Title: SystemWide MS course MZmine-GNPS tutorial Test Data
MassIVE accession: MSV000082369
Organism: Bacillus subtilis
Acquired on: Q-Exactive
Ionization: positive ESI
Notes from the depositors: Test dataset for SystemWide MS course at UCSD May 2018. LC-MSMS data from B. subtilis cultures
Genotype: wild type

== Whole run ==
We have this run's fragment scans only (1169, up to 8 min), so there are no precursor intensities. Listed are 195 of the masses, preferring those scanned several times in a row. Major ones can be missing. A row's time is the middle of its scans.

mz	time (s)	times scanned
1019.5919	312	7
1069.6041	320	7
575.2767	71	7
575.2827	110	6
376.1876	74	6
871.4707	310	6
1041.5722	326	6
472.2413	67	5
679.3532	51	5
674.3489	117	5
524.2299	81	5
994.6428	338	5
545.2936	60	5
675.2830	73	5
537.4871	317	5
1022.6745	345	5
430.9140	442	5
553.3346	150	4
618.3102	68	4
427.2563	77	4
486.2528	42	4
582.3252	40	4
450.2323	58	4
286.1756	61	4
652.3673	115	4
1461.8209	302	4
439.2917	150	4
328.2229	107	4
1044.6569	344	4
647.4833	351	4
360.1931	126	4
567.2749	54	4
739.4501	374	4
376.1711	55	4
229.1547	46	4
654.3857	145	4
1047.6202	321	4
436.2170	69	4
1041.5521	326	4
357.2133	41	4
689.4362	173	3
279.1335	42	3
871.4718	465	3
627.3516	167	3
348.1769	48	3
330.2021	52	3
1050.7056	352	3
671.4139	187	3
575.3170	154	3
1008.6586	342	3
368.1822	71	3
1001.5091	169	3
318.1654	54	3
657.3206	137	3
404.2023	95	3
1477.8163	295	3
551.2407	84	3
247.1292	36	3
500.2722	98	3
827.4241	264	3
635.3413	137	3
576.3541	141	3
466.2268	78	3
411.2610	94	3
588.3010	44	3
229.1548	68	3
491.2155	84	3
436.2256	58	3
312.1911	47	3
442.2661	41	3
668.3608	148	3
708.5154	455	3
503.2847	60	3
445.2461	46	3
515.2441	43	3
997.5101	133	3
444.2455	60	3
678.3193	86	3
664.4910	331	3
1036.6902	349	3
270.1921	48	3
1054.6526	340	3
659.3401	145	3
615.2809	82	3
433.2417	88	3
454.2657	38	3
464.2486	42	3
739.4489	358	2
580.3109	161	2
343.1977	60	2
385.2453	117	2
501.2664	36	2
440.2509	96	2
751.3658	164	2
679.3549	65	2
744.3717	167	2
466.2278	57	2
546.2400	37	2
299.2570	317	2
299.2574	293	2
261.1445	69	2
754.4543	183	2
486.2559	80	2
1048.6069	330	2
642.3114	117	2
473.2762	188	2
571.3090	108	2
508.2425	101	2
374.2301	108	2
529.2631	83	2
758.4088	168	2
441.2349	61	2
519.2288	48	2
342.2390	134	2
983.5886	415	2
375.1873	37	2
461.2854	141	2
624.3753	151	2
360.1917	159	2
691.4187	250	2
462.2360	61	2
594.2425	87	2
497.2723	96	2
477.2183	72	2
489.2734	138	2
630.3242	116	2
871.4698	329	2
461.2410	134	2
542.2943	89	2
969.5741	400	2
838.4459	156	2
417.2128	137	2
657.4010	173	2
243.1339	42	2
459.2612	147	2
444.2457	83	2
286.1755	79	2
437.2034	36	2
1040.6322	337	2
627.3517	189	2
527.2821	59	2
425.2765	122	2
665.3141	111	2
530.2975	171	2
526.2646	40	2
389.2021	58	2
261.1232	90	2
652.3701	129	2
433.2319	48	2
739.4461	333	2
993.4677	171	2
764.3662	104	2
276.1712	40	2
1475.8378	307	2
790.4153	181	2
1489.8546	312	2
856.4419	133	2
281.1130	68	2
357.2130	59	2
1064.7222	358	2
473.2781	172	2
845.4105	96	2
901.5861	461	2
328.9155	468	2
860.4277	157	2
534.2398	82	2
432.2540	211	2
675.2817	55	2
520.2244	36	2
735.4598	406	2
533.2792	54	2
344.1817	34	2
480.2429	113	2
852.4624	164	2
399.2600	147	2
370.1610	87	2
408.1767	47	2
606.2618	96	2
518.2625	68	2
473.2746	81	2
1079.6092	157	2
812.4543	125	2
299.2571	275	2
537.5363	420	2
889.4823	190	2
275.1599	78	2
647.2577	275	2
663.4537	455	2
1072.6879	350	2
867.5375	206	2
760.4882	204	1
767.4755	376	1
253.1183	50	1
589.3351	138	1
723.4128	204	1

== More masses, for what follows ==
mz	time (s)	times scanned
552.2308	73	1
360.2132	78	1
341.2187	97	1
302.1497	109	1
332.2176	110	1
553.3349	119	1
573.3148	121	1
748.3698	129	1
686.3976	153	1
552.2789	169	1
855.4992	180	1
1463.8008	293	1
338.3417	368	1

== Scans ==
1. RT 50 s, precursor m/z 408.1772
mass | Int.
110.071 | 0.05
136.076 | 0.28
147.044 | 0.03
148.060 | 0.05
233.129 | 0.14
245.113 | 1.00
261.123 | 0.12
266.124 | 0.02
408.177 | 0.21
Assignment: Likely Tyr-Pro-Glu, NC(Cc1ccc(O)cc1)C(=O)N1CCCC1C(=O)NC(CCC(=O)O)C(=O)O or a close isomer (C19H25N3O7, [M+H]+). (p = 0.77). Likely class: Polypeptides.
Annotated peaks: 110.071 C5H8N3+; 136.076 C8H10NO+; 148.060 C5H10NO4+; 233.129 C13H17N2O2+; 245.113 C10H17N2O5+; 261.123 C14H17N2O3+; 408.177 precursor

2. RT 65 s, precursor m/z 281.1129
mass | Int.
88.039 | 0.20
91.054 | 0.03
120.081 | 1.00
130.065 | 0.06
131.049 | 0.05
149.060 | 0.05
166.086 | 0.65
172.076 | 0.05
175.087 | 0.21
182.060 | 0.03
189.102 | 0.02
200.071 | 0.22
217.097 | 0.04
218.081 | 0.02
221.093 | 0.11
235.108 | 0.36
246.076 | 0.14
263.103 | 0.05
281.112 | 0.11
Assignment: Level 2: Asp-Phe | C13H16N2O5 | [M+H]+ | NC(CC(=O)O)C(=O)NC(Cc1ccccc1)C(=O)O.
Annotated peaks: 88.039 C3H6NO2+; 91.054 C7H7+ benzyl/tropylium; 120.081 C8H10N+ phenylalanine immonium; 130.065 C9H8N+; 131.049 C9H7O+; 149.060 C9H9O2+; 166.086 C9H12NO2+; 172.076 C11H10NO+; 175.087 C10H11N2O+; 182.060 C12H8NO+; 189.102 C11H13N2O+; 200.071 C12H10NO2+; 217.097 C12H13N2O2+; 218.081 C12H12NO3+; 221.093 C11H13N2O3+; 235.108 C12H15N2O3+; 246.076 C13H12NO4+; 263.103 C13H15N2O4+; 281.112 precursor

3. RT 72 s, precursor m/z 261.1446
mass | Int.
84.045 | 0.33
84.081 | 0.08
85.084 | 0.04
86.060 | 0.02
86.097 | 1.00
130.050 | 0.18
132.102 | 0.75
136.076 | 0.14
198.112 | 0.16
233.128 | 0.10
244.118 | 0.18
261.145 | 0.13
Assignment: gamma-Glutamylleucine, C11H20N2O5, [M+H]+, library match (level 2). SMILES CC(C)CC(NC(=O)CCC(N)C(=O)O)C(=O)O Stereochemistry is not determined. Belongs to Organic acids and derivatives / Carboxylic acids and derivatives.
Annotated peaks: 84.045 C4H6NO+; 86.060 C4H8NO+; 86.097 C5H12N+; 130.050 C5H8NO3+; 132.102 C6H14NO2+; 198.112 C10H16NO3+; 244.118 C11H18NO5+; 261.145 precursor

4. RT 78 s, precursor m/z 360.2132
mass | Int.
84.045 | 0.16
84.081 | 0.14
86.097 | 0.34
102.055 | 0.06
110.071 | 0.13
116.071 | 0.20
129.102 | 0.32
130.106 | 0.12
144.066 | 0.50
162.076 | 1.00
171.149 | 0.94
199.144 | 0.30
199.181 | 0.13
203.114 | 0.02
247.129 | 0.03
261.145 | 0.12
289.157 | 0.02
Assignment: Tentatively Leu-Val-Glu, CC(C)CC(N)C(=O)NC(C(=O)NC(CCC(=O)O)C(=O)O)C(C)C or a related isomer (C16H29N3O6, [M+H]+). (p = 0.50).
Annotated peaks: 84.045 C4H6NO+; 84.081 C5H10N+; 86.097 C5H12N+; 102.055 C4H8NO2+; 110.071 C5H8N3+; 116.071 C5H10NO2+; 129.102 C6H13N2O+; 144.066 C6H10NO3+; 162.076 C6H12NO4+; 171.149 C9H19N2O+; 199.144 C10H19N2O2+; 199.181 C11H23N2O+; 261.145 C11H21N2O5+

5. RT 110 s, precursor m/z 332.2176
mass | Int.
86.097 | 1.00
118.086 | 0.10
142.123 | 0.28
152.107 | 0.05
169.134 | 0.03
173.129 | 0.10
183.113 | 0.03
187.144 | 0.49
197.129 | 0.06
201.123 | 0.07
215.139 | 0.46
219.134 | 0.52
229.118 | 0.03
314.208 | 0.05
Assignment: Tentatively Ile-Thr-Val, CCC(C)C(N)C(=O)NC(C(=O)NC(C(=O)O)C(C)C)C(C)O or a related isomer (C15H29N3O5, [M+H]+). (p = 0.52). Likely class: Polypeptides.
Chance of each structure for C15H29N3O5 [M+H]+: Ile-Thr-Val, CCC(C)C(N)C(=O)NC(C(=O)NC(C(=O)O)C(C)C)C(C)O (41%); Leu-Thr-Val, CC(C)CC(N)C(=O)NC(C(=O)NC(C(=O)O)C(C)C)C(C)O (7%); something else (52%)
Annotated peaks: 86.097 C5H12N+; 118.086 C5H12NO2+; 142.123 C8H16NO+; 152.107 C9H14NO+; 173.129 C8H17N2O2+; 187.144 C9H19N2O2+; 197.129 C10H17N2O2+; 201.123 C9H17N2O3+; 215.139 C10H19N2O3+; 219.134 C9H19N2O4+; 314.208 C15H28N3O4+

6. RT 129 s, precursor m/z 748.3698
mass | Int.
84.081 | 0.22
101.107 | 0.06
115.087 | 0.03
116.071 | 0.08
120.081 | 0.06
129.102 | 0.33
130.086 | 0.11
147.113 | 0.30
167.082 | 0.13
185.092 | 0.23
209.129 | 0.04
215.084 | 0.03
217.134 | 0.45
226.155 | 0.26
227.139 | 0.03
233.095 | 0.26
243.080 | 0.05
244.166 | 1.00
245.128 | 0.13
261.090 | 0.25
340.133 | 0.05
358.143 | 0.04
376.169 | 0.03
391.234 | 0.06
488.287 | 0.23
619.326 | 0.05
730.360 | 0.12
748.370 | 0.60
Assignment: Likely CSCCC(NC(=O)C(N)CCC(=O)O)C(=O)N1CCCC1C(=O)NC(Cc1ccccc1)C(=O)N1CCCC1C(=O)NC(CCCCN)C(=O)O or a close isomer (C35H53N7O9S, [M+H]+). (p = 0.78). Likely class: Polypeptides.
Annotated peaks: 84.081 C5H10N+; 101.107 C5H13N2+; 116.071 C5H10NO2+; 120.081 C8H10N+; 129.102 C6H13N2O+; 130.086 C6H12NO2+; 147.113 C6H15N2O2+; 167.082 C8H11N2O2+; 185.092 C8H13N2O3+; 209.129 C11H17N2O2+; 217.134 C13H17N2O+; 226.155 C11H20N3O2+; 244.166 C11H22N3O3+; 245.128 C14H17N2O2+; 261.090 C10H17N2O4S+; 619.326 C30H47N6O6S+; 730.360 C35H52N7O8S+; 748.370 precursor

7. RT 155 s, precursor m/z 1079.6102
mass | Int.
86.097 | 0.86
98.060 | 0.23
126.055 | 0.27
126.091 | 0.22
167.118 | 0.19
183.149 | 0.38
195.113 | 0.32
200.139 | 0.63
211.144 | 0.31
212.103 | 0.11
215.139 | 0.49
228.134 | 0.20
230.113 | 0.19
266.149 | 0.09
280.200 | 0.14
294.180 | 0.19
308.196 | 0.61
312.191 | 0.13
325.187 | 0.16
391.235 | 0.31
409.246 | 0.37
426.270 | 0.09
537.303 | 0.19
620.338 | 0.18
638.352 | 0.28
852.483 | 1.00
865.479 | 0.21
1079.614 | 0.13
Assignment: Tentatively CCC(C)C(NC(=O)C(N)CC(N)=O)C(=O)N1CCCC1C(=O)N1CCCC1C(=O)NC(CC(C)C)C(=O)NC(C(=O)NC(CCC(N)=O)C(=O)NC(C(=O)N1CCCC1C(=O)NC(C(=O)O)C(C)C)C(C)O)C(C)O or a related isomer (C49H82N12O15, [M+H]+). (p = 0.51).
Chance of each structure for C49H82N12O15 [M+H]+: CCC(C)C(NC(=O)C(N)CC(N)=O)C(=O)N1CCCC1C(=O)N1CCCC1C(=O)NC(CC(C)C)C(=O)NC(C(=O)NC(CCC(N)=O)C(=O)NC(C(=O)N1CCCC1C(=O)NC(C(=O)O)C(C)C)C(C)O)C(C)O (29%); something else (71%)
Annotated peaks: 86.097 C5H12N+; 98.060 C5H8NO+; 126.055 C6H8NO2+; 126.091 C7H12NO+; 167.118 C9H15N2O+; 183.149 C10H19N2O+; 195.113 C10H15N2O2+; 200.139 C9H18N3O2+; 211.144 C11H19N2O2+; 212.103 C9H14N3O3+; 215.139 C10H19N2O3+; 228.134 C10H18N3O3+; 230.113 C9H16N3O4+; 266.149 C13H20N3O3+; 280.200 C13H24N6O+•; 294.180 C13H22N6O2+•; 308.196 C16H26N3O3+; 312.191 C13H24N6O3+•; 325.187 C15H25N4O4+; 1079.614 precursor

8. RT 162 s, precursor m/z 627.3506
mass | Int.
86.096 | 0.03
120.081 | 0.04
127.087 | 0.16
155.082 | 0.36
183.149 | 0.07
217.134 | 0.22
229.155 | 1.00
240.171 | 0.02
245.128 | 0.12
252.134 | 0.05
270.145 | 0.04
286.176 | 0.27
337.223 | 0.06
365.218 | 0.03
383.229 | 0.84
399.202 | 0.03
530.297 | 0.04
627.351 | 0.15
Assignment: Likely Isoleucine, L-prolyl-phenylalanyl-prolylglycyl-prolyl-, CCC(C)C(NC(=O)C1CCCN1C(=O)CNC(=O)C1CCCN1C(=O)C(Cc1ccccc1)NC(=O)C1CCCN1)C(=O)O or a close isomer (C32H46N6O7, [M+H]+). (p = 0.72). Likely class: Polypeptides.
Annotated peaks: 120.081 C8H10N+; 127.087 C6H11N2O+; 155.082 C7H11N2O2+; 183.149 C10H19N2O+; 217.134 C13H17N2O+; 229.155 C11H21N2O3+; 245.128 C14H17N2O2+; 252.134 C12H18N3O3+; 270.145 C12H20N3O4+; 286.176 C13H24N3O4+; 383.229 C18H31N4O5+; 627.351 precursor

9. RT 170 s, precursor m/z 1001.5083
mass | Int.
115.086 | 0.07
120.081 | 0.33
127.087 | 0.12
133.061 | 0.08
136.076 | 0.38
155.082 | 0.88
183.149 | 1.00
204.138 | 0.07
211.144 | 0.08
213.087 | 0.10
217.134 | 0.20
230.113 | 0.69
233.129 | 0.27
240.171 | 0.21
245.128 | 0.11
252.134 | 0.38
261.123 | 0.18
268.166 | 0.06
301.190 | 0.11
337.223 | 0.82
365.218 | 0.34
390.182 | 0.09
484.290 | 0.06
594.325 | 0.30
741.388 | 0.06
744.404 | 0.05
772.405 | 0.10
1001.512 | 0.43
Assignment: Tentatively CCC(C)C(NC(=O)C1CCCN1C(=O)CNC(=O)C1CCCN1C(=O)C(Cc1ccccc1)NC(=O)C1CCCN1C(=O)C(N)Cc1ccc(O)cc1)C(=O)N1CCCC1C(=O)NC(CC(N)=O)C(=O)O or a related isomer (C50H68N10O12, [M+H]+). (p = 0.52).
Chance of each structure for C50H68N10O12 [M+H]+: CCC(C)C(NC(=O)C1CCCN1C(=O)CNC(=O)C1CCCN1C(=O)C(Cc1ccccc1)NC(=O)C1CCCN1C(=O)C(N)Cc1ccc(O)cc1)C(=O)N1CCCC1C(=O)NC(CC(N)=O)C(=O)O (39%); something else (61%)
Annotated peaks: 115.086 C5H11N2O+; 120.081 C8H10N+; 127.087 C6H11N2O+; 133.061 C4H9N2O3+; 136.076 C8H10NO+; 155.082 C7H11N2O2+; 183.149 C10H19N2O+; 204.138 C13H18NO+; 211.144 C11H19N2O2+; 213.087 C9H13N2O4+; 217.134 C13H17N2O+; 230.113 C9H16N3O4+; 233.129 C13H17N2O2+; 240.171 C12H22N3O2+; 245.128 C14H17N2O2+; 252.134 C12H18N3O3+; 261.123 C14H17N2O3+; 268.166 C13H22N3O3+; 301.190 C18H25N2O2+; 365.218 C18H29N4O4+; 390.182 C23H24N3O3+; 484.290 C25H42NO8+; 1001.512 precursor

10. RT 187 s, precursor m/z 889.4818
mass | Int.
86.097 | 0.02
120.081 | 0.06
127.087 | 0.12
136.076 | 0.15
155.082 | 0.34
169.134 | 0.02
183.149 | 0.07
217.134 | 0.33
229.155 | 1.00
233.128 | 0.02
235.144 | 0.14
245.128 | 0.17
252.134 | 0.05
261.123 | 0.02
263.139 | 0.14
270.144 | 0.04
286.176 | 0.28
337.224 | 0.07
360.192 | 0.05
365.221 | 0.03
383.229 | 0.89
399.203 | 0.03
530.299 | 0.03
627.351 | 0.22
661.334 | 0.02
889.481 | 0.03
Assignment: Tentatively CCC(C)C(NC(=O)C1CCCN1C(=O)CNC(=O)C1CCCN1C(=O)C(Cc1ccccc1)NC(=O)C1CCCN1C(=O)C(Cc1ccc(O)cc1)NC(=O)C(N)C(C)C)C(=O)O or a related isomer (C46H64N8O10, [M+H]+). (p = 0.51). Likely class: Carboxylic acids and derivatives.
Chance of each structure for C46H64N8O10 [M+H]+: CCC(C)C(NC(=O)C1CCCN1C(=O)CNC(=O)C1CCCN1C(=O)C(Cc1ccccc1)NC(=O)C1CCCN1C(=O)C(Cc1ccc(O)cc1)NC(=O)C(N)C(C)C)C(=O)O (37%); CCC(C)C(NC(=O)C1CCCN1C(=O)CNC(=O)C1CCCN1C(=O)C(Cc1ccccc1)NC(=O)C1CCCN1C(=O)C(NC(=O)C(N)Cc1ccc(O)cc1)C(C)C)C(=O)O (in silico) (3%); something else (60%)
Annotated peaks: 120.081 C8H10N+; 127.087 C6H11N2O+; 136.076 C8H10NO+; 155.082 C7H11N2O2+; 183.149 C10H19N2O+; 217.134 C13H17N2O+; 229.155 C11H21N2O3+; 235.144 C13H19N2O2+; 245.128 C14H17N2O2+; 252.134 C12H18N3O3+; 263.139 C14H19N2O3+; 286.176 C13H24N3O4+; 337.224 C17H29N4O3+; 360.192 C19H26N3O4+; 627.351 C32H47N6O7+; 889.481 precursor

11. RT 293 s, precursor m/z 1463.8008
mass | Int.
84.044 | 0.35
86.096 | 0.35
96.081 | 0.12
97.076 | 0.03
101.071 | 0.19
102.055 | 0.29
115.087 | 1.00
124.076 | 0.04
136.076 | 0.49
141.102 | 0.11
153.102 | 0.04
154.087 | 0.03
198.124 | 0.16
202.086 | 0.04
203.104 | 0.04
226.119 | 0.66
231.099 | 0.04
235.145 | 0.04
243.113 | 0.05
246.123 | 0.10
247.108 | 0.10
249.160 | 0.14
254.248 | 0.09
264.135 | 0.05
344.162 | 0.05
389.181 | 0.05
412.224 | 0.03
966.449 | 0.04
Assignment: Tentatively CCCCCCCCCCCC(C)CC(O)C(=O)NC(CCC(=O)O)C(=O)NC(CCCN)C(=O)NC1Cc2ccc(cc2)OC(=O)C(C(C)CC)NC(=O)C(Cc2ccc(O)cc2)NC(=O)C(CCC(N)=O)NC(=O)C2CCCN2C(=O)C(C)NC(=O)C(CCC(=O)O)NC(=O)C(C(C)O)NC1=O or a related isomer (C72H110N12O20, [M+H]+). (p = 0.52). Likely class: Peptidomimetics.
Annotated peaks: 84.044 C4H6NO+; 86.096 C5H12N+; 96.081 C6H10N+; 101.071 C4H9N2O+; 102.055 C4H8NO2+; 115.087 C5H11N2O+; 136.076 C8H10NO+; 141.102 C7H13N2O+; 198.124 C9H16N3O2+; 226.119 C10H16N3O3+; 235.145 C13H19N2O2+; 243.113 C14H15N2O2+; 246.123 C13H16N3O2+; 247.108 C13H15N2O3+; 249.160 C14H21N2O2+; 254.248 C16H32NO+; 264.135 C13H18N3O3+

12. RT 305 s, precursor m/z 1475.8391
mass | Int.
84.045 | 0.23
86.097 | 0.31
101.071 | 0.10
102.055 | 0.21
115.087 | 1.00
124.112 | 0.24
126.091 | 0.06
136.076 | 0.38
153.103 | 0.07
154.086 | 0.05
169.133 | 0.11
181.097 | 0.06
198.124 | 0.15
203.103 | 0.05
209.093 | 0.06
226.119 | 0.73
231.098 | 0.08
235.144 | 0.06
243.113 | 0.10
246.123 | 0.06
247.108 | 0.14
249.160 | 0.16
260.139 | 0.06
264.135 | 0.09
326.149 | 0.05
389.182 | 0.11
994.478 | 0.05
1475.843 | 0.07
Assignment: Tentatively CCC(C)CCCCCCCCCCCCC(=O)NC(CCC(=O)O)C(=O)NC(CCCN)C(=O)NC1Cc2ccc(cc2)OC(=O)C(C(C)CC)NC(=O)C(Cc2ccc(O)cc2)NC(=O)C(CCC(N)=O)NC(=O)C2CCCN2C(=O)C(C)(C)NC(=O)C(CCC(=O)O)NC(=O)C(C(C)O)NC1=O or a related isomer (C74H114N12O19, [M+H]+). (p = 0.52). Likely class: Peptidomimetics.
Annotated peaks: 84.045 C4H6NO+; 86.097 C5H12N+; 101.071 C4H9N2O+; 102.055 C4H8NO2+; 115.087 C5H11N2O+; 124.112 C8H14N+; 126.091 C7H12NO+; 136.076 C8H10NO+; 153.103 C8H13N2O+; 154.086 C8H12NO2+; 169.133 C9H17N2O+; 181.097 C9H13N2O2+; 198.124 C9H16N3O2+; 203.103 C8H15N2O4+; 209.093 C10H13N2O3+; 226.119 C10H16N3O3+; 231.098 C9H15N2O5+; 235.144 C13H19N2O2+; 243.113 C14H15N2O2+; 246.123 C13H16N3O2+; 247.108 C13H15N2O3+; 249.160 C14H21N2O2+; 260.139 C14H18N3O2+; 264.135 C13H18N3O3+; 1475.843 precursor

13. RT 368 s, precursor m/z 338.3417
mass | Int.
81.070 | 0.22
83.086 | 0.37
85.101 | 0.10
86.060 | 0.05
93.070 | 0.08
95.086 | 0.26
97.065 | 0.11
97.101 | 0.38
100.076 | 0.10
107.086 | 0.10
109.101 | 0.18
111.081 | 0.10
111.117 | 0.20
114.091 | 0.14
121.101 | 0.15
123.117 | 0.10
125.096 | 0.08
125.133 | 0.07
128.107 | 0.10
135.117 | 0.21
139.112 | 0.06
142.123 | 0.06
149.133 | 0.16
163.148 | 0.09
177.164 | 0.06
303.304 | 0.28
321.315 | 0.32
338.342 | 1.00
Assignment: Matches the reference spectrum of FA 22:1 amide: C22H43NO, ion [M+H]+.
Annotated peaks: 81.070 C6H9+; 83.086 C6H11+; 85.101 C6H13+; 86.060 C4H8NO+; 93.070 C7H9+; 95.086 C7H11+; 97.065 C6H9O+; 97.101 C7H13+; 100.076 C5H10NO+; 107.086 C8H11+; 109.101 C8H13+; 111.081 C7H11O+; 111.117 C8H15+; 114.091 C6H12NO+; 121.101 C9H13+; 123.117 C9H15+; 125.096 C8H13O+; 125.133 C9H17+; 128.107 C7H14NO+; 135.117 C10H15+; 139.112 C9H15O+; 142.123 C8H16NO+; 149.133 C11H17+; 163.148 C12H19+; 177.164 C13H21+; 303.304 C22H39+; 321.315 C22H41O+; 338.342 precursor

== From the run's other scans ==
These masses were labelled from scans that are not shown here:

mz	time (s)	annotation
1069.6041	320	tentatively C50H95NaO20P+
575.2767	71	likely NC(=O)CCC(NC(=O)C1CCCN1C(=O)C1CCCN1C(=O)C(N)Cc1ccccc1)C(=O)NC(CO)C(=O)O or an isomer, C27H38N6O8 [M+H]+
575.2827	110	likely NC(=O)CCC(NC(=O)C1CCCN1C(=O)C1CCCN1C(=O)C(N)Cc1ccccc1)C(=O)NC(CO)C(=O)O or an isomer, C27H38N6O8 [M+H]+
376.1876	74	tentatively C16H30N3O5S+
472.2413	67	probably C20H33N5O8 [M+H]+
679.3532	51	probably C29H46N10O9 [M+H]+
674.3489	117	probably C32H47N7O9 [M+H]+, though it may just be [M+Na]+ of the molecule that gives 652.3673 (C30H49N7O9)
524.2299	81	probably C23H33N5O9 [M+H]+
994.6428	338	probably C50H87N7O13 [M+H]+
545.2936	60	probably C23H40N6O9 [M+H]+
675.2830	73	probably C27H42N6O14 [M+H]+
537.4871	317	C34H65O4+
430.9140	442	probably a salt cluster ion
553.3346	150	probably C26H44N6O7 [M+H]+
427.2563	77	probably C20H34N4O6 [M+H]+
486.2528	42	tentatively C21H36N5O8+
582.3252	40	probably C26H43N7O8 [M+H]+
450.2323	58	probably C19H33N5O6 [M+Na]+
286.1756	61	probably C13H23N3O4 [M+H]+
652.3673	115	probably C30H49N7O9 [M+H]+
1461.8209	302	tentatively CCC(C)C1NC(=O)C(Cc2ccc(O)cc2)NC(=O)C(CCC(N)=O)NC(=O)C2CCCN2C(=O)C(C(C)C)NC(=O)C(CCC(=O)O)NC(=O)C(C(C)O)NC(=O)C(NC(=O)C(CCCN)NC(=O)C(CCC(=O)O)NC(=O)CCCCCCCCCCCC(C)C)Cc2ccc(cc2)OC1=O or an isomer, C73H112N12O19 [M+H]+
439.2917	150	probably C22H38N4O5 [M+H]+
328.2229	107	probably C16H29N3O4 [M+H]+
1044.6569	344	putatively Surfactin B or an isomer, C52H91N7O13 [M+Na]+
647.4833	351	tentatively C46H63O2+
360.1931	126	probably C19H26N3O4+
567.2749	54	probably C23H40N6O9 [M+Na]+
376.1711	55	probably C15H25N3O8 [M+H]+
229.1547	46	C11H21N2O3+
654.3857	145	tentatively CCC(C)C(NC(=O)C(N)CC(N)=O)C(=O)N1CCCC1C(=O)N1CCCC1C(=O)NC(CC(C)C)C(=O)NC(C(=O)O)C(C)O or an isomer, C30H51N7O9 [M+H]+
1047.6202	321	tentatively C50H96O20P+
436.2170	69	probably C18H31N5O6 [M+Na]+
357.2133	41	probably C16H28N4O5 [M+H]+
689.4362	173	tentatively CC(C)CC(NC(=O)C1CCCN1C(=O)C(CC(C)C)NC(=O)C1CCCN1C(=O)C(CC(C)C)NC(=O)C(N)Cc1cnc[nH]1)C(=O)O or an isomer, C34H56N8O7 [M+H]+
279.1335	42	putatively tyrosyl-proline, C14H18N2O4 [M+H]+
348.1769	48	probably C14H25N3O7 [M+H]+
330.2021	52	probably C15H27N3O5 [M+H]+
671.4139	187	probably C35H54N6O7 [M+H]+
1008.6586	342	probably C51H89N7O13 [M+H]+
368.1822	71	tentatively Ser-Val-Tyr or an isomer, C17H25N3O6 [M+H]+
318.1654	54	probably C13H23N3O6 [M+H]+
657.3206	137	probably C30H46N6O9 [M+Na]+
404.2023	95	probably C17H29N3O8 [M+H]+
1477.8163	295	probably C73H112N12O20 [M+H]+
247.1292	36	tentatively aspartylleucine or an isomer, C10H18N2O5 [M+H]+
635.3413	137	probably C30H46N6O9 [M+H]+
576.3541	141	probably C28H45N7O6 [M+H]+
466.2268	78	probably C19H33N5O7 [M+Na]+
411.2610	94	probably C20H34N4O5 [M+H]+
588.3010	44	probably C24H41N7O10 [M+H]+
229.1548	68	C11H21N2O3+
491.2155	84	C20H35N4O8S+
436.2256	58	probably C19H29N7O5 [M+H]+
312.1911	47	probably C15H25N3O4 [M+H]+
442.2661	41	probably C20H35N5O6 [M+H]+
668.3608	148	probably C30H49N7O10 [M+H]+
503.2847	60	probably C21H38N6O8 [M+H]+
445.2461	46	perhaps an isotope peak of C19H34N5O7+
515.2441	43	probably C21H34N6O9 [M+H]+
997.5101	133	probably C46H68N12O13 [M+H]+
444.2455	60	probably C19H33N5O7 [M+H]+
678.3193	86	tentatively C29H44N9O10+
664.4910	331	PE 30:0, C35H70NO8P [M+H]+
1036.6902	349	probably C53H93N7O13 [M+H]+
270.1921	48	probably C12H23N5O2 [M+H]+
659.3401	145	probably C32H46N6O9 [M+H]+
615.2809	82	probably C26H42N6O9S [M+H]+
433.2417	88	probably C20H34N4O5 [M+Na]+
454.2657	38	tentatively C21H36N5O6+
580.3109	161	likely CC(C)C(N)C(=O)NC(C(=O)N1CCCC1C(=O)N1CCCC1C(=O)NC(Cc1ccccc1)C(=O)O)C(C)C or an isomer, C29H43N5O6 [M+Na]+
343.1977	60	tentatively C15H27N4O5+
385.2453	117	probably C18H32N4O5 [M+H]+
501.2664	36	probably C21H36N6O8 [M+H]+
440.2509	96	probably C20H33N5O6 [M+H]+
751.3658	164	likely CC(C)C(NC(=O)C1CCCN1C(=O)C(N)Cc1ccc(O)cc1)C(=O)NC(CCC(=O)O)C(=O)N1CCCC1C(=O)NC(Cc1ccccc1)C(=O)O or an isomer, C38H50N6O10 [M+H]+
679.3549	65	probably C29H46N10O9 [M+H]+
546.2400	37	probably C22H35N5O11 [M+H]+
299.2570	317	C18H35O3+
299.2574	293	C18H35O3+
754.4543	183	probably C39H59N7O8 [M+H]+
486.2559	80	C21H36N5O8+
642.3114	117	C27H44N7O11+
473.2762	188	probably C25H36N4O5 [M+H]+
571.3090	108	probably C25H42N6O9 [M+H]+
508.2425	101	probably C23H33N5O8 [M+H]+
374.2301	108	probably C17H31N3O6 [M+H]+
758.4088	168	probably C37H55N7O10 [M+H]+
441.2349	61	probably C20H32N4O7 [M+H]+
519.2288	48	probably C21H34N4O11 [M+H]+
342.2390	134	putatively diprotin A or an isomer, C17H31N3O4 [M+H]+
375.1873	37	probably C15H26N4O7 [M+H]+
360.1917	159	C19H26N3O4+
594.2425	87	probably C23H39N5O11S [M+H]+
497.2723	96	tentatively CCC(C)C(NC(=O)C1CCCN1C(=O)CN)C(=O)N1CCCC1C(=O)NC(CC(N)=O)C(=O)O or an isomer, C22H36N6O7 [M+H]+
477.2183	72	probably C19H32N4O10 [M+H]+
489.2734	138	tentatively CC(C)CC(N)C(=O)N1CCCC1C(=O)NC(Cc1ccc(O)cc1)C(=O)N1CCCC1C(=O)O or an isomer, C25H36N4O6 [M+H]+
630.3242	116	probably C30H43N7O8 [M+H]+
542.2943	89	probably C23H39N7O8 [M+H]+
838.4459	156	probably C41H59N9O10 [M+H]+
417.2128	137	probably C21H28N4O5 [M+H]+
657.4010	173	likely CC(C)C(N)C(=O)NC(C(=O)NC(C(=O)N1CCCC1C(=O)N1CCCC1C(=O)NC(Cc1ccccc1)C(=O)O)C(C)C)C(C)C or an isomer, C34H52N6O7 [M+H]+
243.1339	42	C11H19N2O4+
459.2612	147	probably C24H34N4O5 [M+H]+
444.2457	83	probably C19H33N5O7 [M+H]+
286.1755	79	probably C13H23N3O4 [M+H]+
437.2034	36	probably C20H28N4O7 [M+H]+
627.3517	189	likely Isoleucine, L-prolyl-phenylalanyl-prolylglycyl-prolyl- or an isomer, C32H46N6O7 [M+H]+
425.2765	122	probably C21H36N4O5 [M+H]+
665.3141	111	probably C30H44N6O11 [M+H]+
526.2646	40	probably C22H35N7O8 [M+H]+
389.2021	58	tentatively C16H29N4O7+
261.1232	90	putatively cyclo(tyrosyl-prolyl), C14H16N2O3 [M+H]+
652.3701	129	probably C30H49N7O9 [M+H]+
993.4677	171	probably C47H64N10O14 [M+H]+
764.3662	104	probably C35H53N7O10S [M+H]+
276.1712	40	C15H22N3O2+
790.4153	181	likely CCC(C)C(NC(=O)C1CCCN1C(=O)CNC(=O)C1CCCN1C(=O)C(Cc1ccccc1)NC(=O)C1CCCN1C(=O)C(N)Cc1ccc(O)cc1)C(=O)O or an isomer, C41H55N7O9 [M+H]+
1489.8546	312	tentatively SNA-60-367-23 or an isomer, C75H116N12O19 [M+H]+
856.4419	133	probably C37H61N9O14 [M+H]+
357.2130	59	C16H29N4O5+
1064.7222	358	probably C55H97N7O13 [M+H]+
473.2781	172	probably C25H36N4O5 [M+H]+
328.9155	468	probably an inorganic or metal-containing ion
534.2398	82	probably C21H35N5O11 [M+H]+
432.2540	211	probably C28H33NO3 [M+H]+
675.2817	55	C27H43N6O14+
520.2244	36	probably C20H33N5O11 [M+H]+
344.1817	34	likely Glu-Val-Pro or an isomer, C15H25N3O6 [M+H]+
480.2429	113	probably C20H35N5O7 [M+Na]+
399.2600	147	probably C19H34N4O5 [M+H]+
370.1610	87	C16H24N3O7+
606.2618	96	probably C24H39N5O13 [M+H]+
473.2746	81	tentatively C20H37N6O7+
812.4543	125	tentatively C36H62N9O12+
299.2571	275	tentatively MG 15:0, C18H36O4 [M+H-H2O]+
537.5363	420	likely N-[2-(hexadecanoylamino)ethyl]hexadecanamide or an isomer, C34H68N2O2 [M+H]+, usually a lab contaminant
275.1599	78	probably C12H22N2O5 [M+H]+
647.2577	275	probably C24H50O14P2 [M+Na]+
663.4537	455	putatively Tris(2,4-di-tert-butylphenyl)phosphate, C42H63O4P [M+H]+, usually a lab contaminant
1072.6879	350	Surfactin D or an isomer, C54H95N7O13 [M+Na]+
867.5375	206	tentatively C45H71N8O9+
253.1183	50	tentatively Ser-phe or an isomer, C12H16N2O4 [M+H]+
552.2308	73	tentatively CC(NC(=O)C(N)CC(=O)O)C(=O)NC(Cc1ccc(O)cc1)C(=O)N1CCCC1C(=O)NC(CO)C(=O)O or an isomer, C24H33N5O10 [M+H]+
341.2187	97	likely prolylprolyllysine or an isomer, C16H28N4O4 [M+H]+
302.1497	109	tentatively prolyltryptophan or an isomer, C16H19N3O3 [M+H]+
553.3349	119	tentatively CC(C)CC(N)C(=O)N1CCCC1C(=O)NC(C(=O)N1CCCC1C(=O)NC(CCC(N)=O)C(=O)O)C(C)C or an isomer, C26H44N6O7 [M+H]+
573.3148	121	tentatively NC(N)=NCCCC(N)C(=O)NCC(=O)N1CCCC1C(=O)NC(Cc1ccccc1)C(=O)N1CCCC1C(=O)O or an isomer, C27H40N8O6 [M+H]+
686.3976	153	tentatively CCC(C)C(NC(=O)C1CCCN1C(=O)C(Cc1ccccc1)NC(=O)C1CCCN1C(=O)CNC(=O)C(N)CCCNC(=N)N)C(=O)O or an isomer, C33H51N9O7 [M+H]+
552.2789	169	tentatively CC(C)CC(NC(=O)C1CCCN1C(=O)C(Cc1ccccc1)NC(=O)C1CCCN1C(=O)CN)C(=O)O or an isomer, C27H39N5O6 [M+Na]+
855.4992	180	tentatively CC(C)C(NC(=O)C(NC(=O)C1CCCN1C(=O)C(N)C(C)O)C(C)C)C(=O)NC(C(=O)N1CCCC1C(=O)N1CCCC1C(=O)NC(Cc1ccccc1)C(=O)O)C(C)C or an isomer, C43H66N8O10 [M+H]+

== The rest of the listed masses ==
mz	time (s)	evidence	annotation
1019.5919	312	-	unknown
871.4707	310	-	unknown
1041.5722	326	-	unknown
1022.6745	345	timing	probably [M+H]+ of the molecule that gives 1044.6569 (putatively Surfactin B or an isomer)
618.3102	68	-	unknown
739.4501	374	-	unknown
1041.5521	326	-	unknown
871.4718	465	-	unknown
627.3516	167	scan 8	likely Isoleucine, L-prolyl-phenylalanyl-prolylglycyl-prolyl- or an isomer, C32H46N6O7 [M+H]+
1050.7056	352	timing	probably [M+H]+ of the molecule that gives 1072.6879 (Surfactin D or an isomer)
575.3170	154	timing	probably [M+Na]+ of the molecule that gives 553.3346 (C26H44N6O7)
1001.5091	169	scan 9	tentatively CCC(C)C(NC(=O)C1CCCN1C(=O)CNC(=O)C1CCCN1C(=O)C(Cc1ccccc1)NC(=O)C1CCCN1C(=O)C(N)Cc1ccc(O)cc1)C(=O)N1CCCC1C(=O)NC(CC(N)=O)C(=O)O or an isomer, C50H68N10O12 [M+H]+
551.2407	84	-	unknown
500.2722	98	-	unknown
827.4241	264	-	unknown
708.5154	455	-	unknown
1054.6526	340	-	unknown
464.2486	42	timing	probably [M+Na]+ of the molecule that gives 442.2661 (C20H35N5O6)
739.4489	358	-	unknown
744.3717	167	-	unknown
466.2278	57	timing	probably [M+Na]+ of the molecule that gives 444.2455 (C19H33N5O7)
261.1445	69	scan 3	putatively gamma-Glutamylleucine or an isomer, C11H20N2O5 [M+H]+
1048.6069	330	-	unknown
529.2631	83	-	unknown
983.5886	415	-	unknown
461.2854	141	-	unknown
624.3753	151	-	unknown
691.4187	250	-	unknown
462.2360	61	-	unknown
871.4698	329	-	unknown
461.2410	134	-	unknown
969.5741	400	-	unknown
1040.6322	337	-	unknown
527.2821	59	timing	probably [M+H-H2O]+ of the molecule that gives 545.2936 (C23H40N6O9)
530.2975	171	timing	probably [M+H]+ of the molecule that gives 552.2789 (C27H39N5O6)
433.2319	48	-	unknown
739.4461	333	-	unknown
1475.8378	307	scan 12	tentatively CCC(C)CCCCCCCCCCCCC(=O)NC(CCC(=O)O)C(=O)NC(CCCN)C(=O)NC1Cc2ccc(cc2)OC(=O)C(C(C)CC)NC(=O)C(Cc2ccc(O)cc2)NC(=O)C(CCC(N)=O)NC(=O)C2CCCN2C(=O)C(C)(C)NC(=O)C(CCC(=O)O)NC(=O)C(C(C)O)NC1=O or an isomer, C74H114N12O19 [M+H]+
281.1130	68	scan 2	putatively Asp-Phe, C13H16N2O5 [M+H]+
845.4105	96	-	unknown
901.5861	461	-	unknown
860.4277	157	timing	probably [M+Na]+ of the molecule that gives 838.4459 (C41H59N9O10)
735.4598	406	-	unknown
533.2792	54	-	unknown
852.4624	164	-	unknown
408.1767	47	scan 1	likely Tyr-Pro-Glu or an isomer, C19H25N3O7 [M+H]+
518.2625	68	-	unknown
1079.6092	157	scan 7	tentatively CCC(C)C(NC(=O)C(N)CC(N)=O)C(=O)N1CCCC1C(=O)N1CCCC1C(=O)NC(CC(C)C)C(=O)NC(C(=O)NC(CCC(N)=O)C(=O)NC(C(=O)N1CCCC1C(=O)NC(C(=O)O)C(C)C)C(C)O)C(C)O or an isomer, C49H82N12O15 [M+H]+
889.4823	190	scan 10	tentatively CCC(C)C(NC(=O)C1CCCN1C(=O)CNC(=O)C1CCCN1C(=O)C(Cc1ccccc1)NC(=O)C1CCCN1C(=O)C(Cc1ccc(O)cc1)NC(=O)C(N)C(C)C)C(=O)O or an isomer, C46H64N8O10 [M+H]+
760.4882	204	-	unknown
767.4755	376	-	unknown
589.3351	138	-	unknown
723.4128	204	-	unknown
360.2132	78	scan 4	tentatively Leu-Val-Glu or an isomer, C16H29N3O6 [M+H]+
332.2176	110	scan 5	tentatively Ile-Thr-Val or an isomer, C15H29N3O5 [M+H]+
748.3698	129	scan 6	likely CSCCC(NC(=O)C(N)CCC(=O)O)C(=O)N1CCCC1C(=O)NC(Cc1ccccc1)C(=O)N1CCCC1C(=O)NC(CCCCN)C(=O)O or an isomer, C35H53N7O9S [M+H]+
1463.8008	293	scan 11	tentatively CCCCCCCCCCCC(C)CC(O)C(=O)NC(CCC(=O)O)C(=O)NC(CCCN)C(=O)NC1Cc2ccc(cc2)OC(=O)C(C(C)CC)NC(=O)C(Cc2ccc(O)cc2)NC(=O)C(CCC(N)=O)NC(=O)C2CCCN2C(=O)C(C)NC(=O)C(CCC(=O)O)NC(=O)C(C(C)O)NC1=O or an isomer, C72H110N12O20 [M+H]+
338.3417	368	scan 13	putatively FA 22:1 amide, C22H43NO [M+H]+, usually a lab contaminant

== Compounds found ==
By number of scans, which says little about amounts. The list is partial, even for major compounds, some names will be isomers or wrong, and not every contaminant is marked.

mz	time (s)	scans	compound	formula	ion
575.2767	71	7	likely NC(=O)CCC(NC(=O)C1CCCN1C(=O)C1CCCN1C(=O)C(N)Cc1ccccc1)C(=O)NC(CO)C(=O)O or an isomer	C27H38N6O8	[M+H]+
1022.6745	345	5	putatively Surfactin B or an isomer	C52H91N7O13	probably [M+H]+
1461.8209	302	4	tentatively CCC(C)C1NC(=O)C(Cc2ccc(O)cc2)NC(=O)C(CCC(N)=O)NC(=O)C2CCCN2C(=O)C(C(C)C)NC(=O)C(CCC(=O)O)NC(=O)C(C(C)O)NC(=O)C(NC(=O)C(CCCN)NC(=O)C(CCC(=O)O)NC(=O)CCCCCCCCCCCC(C)C)Cc2ccc(cc2)OC1=O or an isomer	C73H112N12O19	[M+H]+
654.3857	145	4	tentatively CCC(C)C(NC(=O)C(N)CC(N)=O)C(=O)N1CCCC1C(=O)N1CCCC1C(=O)NC(CC(C)C)C(=O)NC(C(=O)O)C(C)O or an isomer	C30H51N7O9	[M+H]+
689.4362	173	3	tentatively CC(C)CC(NC(=O)C1CCCN1C(=O)C(CC(C)C)NC(=O)C1CCCN1C(=O)C(CC(C)C)NC(=O)C(N)Cc1cnc[nH]1)C(=O)O or an isomer	C34H56N8O7	[M+H]+
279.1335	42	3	putatively tyrosyl-proline	C14H18N2O4	[M+H]+
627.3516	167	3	likely Isoleucine, L-prolyl-phenylalanyl-prolylglycyl-prolyl- or an isomer	C32H46N6O7	[M+H]+
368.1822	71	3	tentatively Ser-Val-Tyr or an isomer	C17H25N3O6	[M+H]+
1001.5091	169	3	tentatively CCC(C)C(NC(=O)C1CCCN1C(=O)CNC(=O)C1CCCN1C(=O)C(Cc1ccccc1)NC(=O)C1CCCN1C(=O)C(N)Cc1ccc(O)cc1)C(=O)N1CCCC1C(=O)NC(CC(N)=O)C(=O)O or an isomer	C50H68N10O12	[M+H]+
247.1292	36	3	tentatively aspartylleucine or an isomer	C10H18N2O5	[M+H]+
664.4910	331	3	PE 30:0	C35H70NO8P	[M+H]+
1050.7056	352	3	Surfactin D or an isomer	C54H95N7O13	probably [M+H]+
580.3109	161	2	likely CC(C)C(N)C(=O)NC(C(=O)N1CCCC1C(=O)N1CCCC1C(=O)NC(Cc1ccccc1)C(=O)O)C(C)C or an isomer	C29H43N5O6	[M+Na]+
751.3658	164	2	likely CC(C)C(NC(=O)C1CCCN1C(=O)C(N)Cc1ccc(O)cc1)C(=O)NC(CCC(=O)O)C(=O)N1CCCC1C(=O)NC(Cc1ccccc1)C(=O)O or an isomer	C38H50N6O10	[M+H]+
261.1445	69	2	putatively gamma-Glutamylleucine or an isomer	C11H20N2O5	[M+H]+
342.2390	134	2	putatively diprotin A or an isomer	C17H31N3O4	[M+H]+
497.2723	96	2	tentatively CCC(C)C(NC(=O)C1CCCN1C(=O)CN)C(=O)N1CCCC1C(=O)NC(CC(N)=O)C(=O)O or an isomer	C22H36N6O7	[M+H]+
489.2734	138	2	tentatively CC(C)CC(N)C(=O)N1CCCC1C(=O)NC(Cc1ccc(O)cc1)C(=O)N1CCCC1C(=O)O or an isomer	C25H36N4O6	[M+H]+
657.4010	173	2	likely CC(C)C(N)C(=O)NC(C(=O)NC(C(=O)N1CCCC1C(=O)N1CCCC1C(=O)NC(Cc1ccccc1)C(=O)O)C(C)C)C(C)C or an isomer	C34H52N6O7	[M+H]+
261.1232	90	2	putatively cyclo(tyrosyl-prolyl)	C14H16N2O3	[M+H]+
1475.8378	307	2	tentatively CCC(C)CCCCCCCCCCCCC(=O)NC(CCC(=O)O)C(=O)NC(CCCN)C(=O)NC1Cc2ccc(cc2)OC(=O)C(C(C)CC)NC(=O)C(Cc2ccc(O)cc2)NC(=O)C(CCC(N)=O)NC(=O)C2CCCN2C(=O)C(C)(C)NC(=O)C(CCC(=O)O)NC(=O)C(C(C)O)NC1=O or an isomer	C74H114N12O19	[M+H]+
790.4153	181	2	likely CCC(C)C(NC(=O)C1CCCN1C(=O)CNC(=O)C1CCCN1C(=O)C(Cc1ccccc1)NC(=O)C1CCCN1C(=O)C(N)Cc1ccc(O)cc1)C(=O)O or an isomer	C41H55N7O9	[M+H]+
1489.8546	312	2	tentatively SNA-60-367-23 or an isomer	C75H116N12O19	[M+H]+
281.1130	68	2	putatively Asp-Phe	C13H16N2O5	[M+H]+
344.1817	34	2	likely Glu-Val-Pro or an isomer	C15H25N3O6	[M+H]+
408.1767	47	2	likely Tyr-Pro-Glu or an isomer	C19H25N3O7	[M+H]+
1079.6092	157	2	tentatively CCC(C)C(NC(=O)C(N)CC(N)=O)C(=O)N1CCCC1C(=O)N1CCCC1C(=O)NC(CC(C)C)C(=O)NC(C(=O)NC(CCC(N)=O)C(=O)NC(C(=O)N1CCCC1C(=O)NC(C(=O)O)C(C)C)C(C)O)C(C)O or an isomer	C49H82N12O15	[M+H]+
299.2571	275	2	tentatively MG 15:0	C18H36O4	[M+H-H2O]+
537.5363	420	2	likely N-[2-(hexadecanoylamino)ethyl]hexadecanamide or an isomer, usually a lab contaminant	C34H68N2O2	[M+H]+
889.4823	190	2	tentatively CCC(C)C(NC(=O)C1CCCN1C(=O)CNC(=O)C1CCCN1C(=O)C(Cc1ccccc1)NC(=O)C1CCCN1C(=O)C(Cc1ccc(O)cc1)NC(=O)C(N)C(C)C)C(=O)O or an isomer	C46H64N8O10	[M+H]+
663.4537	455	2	putatively Tris(2,4-di-tert-butylphenyl)phosphate, usually a lab contaminant	C42H63O4P	[M+H]+
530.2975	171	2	tentatively CC(C)CC(NC(=O)C1CCCN1C(=O)C(Cc1ccccc1)NC(=O)C1CCCN1C(=O)CN)C(=O)O or an isomer	C27H39N5O6	probably [M+H]+
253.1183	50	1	tentatively Ser-phe or an isomer	C12H16N2O4	[M+H]+
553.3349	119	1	tentatively CC(C)CC(N)C(=O)N1CCCC1C(=O)NC(C(=O)N1CCCC1C(=O)NC(CCC(N)=O)C(=O)O)C(C)C or an isomer	C26H44N6O7	[M+H]+
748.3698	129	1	likely CSCCC(NC(=O)C(N)CCC(=O)O)C(=O)N1CCCC1C(=O)NC(Cc1ccccc1)C(=O)N1CCCC1C(=O)NC(CCCCN)C(=O)O or an isomer	C35H53N7O9S	[M+H]+
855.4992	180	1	tentatively CC(C)C(NC(=O)C(NC(=O)C1CCCN1C(=O)C(N)C(C)O)C(C)C)C(=O)NC(C(=O)N1CCCC1C(=O)N1CCCC1C(=O)NC(Cc1ccccc1)C(=O)O)C(C)C or an isomer	C43H66N8O10	[M+H]+
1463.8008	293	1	tentatively CCCCCCCCCCCC(C)CC(O)C(=O)NC(CCC(=O)O)C(=O)NC(CCCN)C(=O)NC1Cc2ccc(cc2)OC(=O)C(C(C)CC)NC(=O)C(Cc2ccc(O)cc2)NC(=O)C(CCC(N)=O)NC(=O)C2CCCN2C(=O)C(C)NC(=O)C(CCC(=O)O)NC(=O)C(C(C)O)NC1=O or an isomer	C72H110N12O20	[M+H]+
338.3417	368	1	putatively FA 22:1 amide, usually a lab contaminant	C22H43NO	[M+H]+
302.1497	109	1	tentatively prolyltryptophan or an isomer	C16H19N3O3	[M+H]+
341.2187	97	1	likely prolylprolyllysine or an isomer	C16H28N4O4	[M+H]+
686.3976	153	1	tentatively CCC(C)C(NC(=O)C1CCCN1C(=O)C(Cc1ccccc1)NC(=O)C1CCCN1C(=O)CNC(=O)C(N)CCCNC(=N)N)C(=O)O or an isomer	C33H51N9O7	[M+H]+
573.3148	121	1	tentatively NC(N)=NCCCC(N)C(=O)NCC(=O)N1CCCC1C(=O)NC(Cc1ccccc1)C(=O)N1CCCC1C(=O)O or an isomer	C27H40N8O6	[M+H]+
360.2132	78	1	tentatively Leu-Val-Glu or an isomer	C16H29N3O6	[M+H]+
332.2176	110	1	tentatively Ile-Thr-Val or an isomer	C15H29N3O5	[M+H]+
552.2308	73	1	tentatively CC(NC(=O)C(N)CC(=O)O)C(=O)NC(Cc1ccc(O)cc1)C(=O)N1CCCC1C(=O)NC(CO)C(=O)O or an isomer	C24H33N5O10	[M+H]+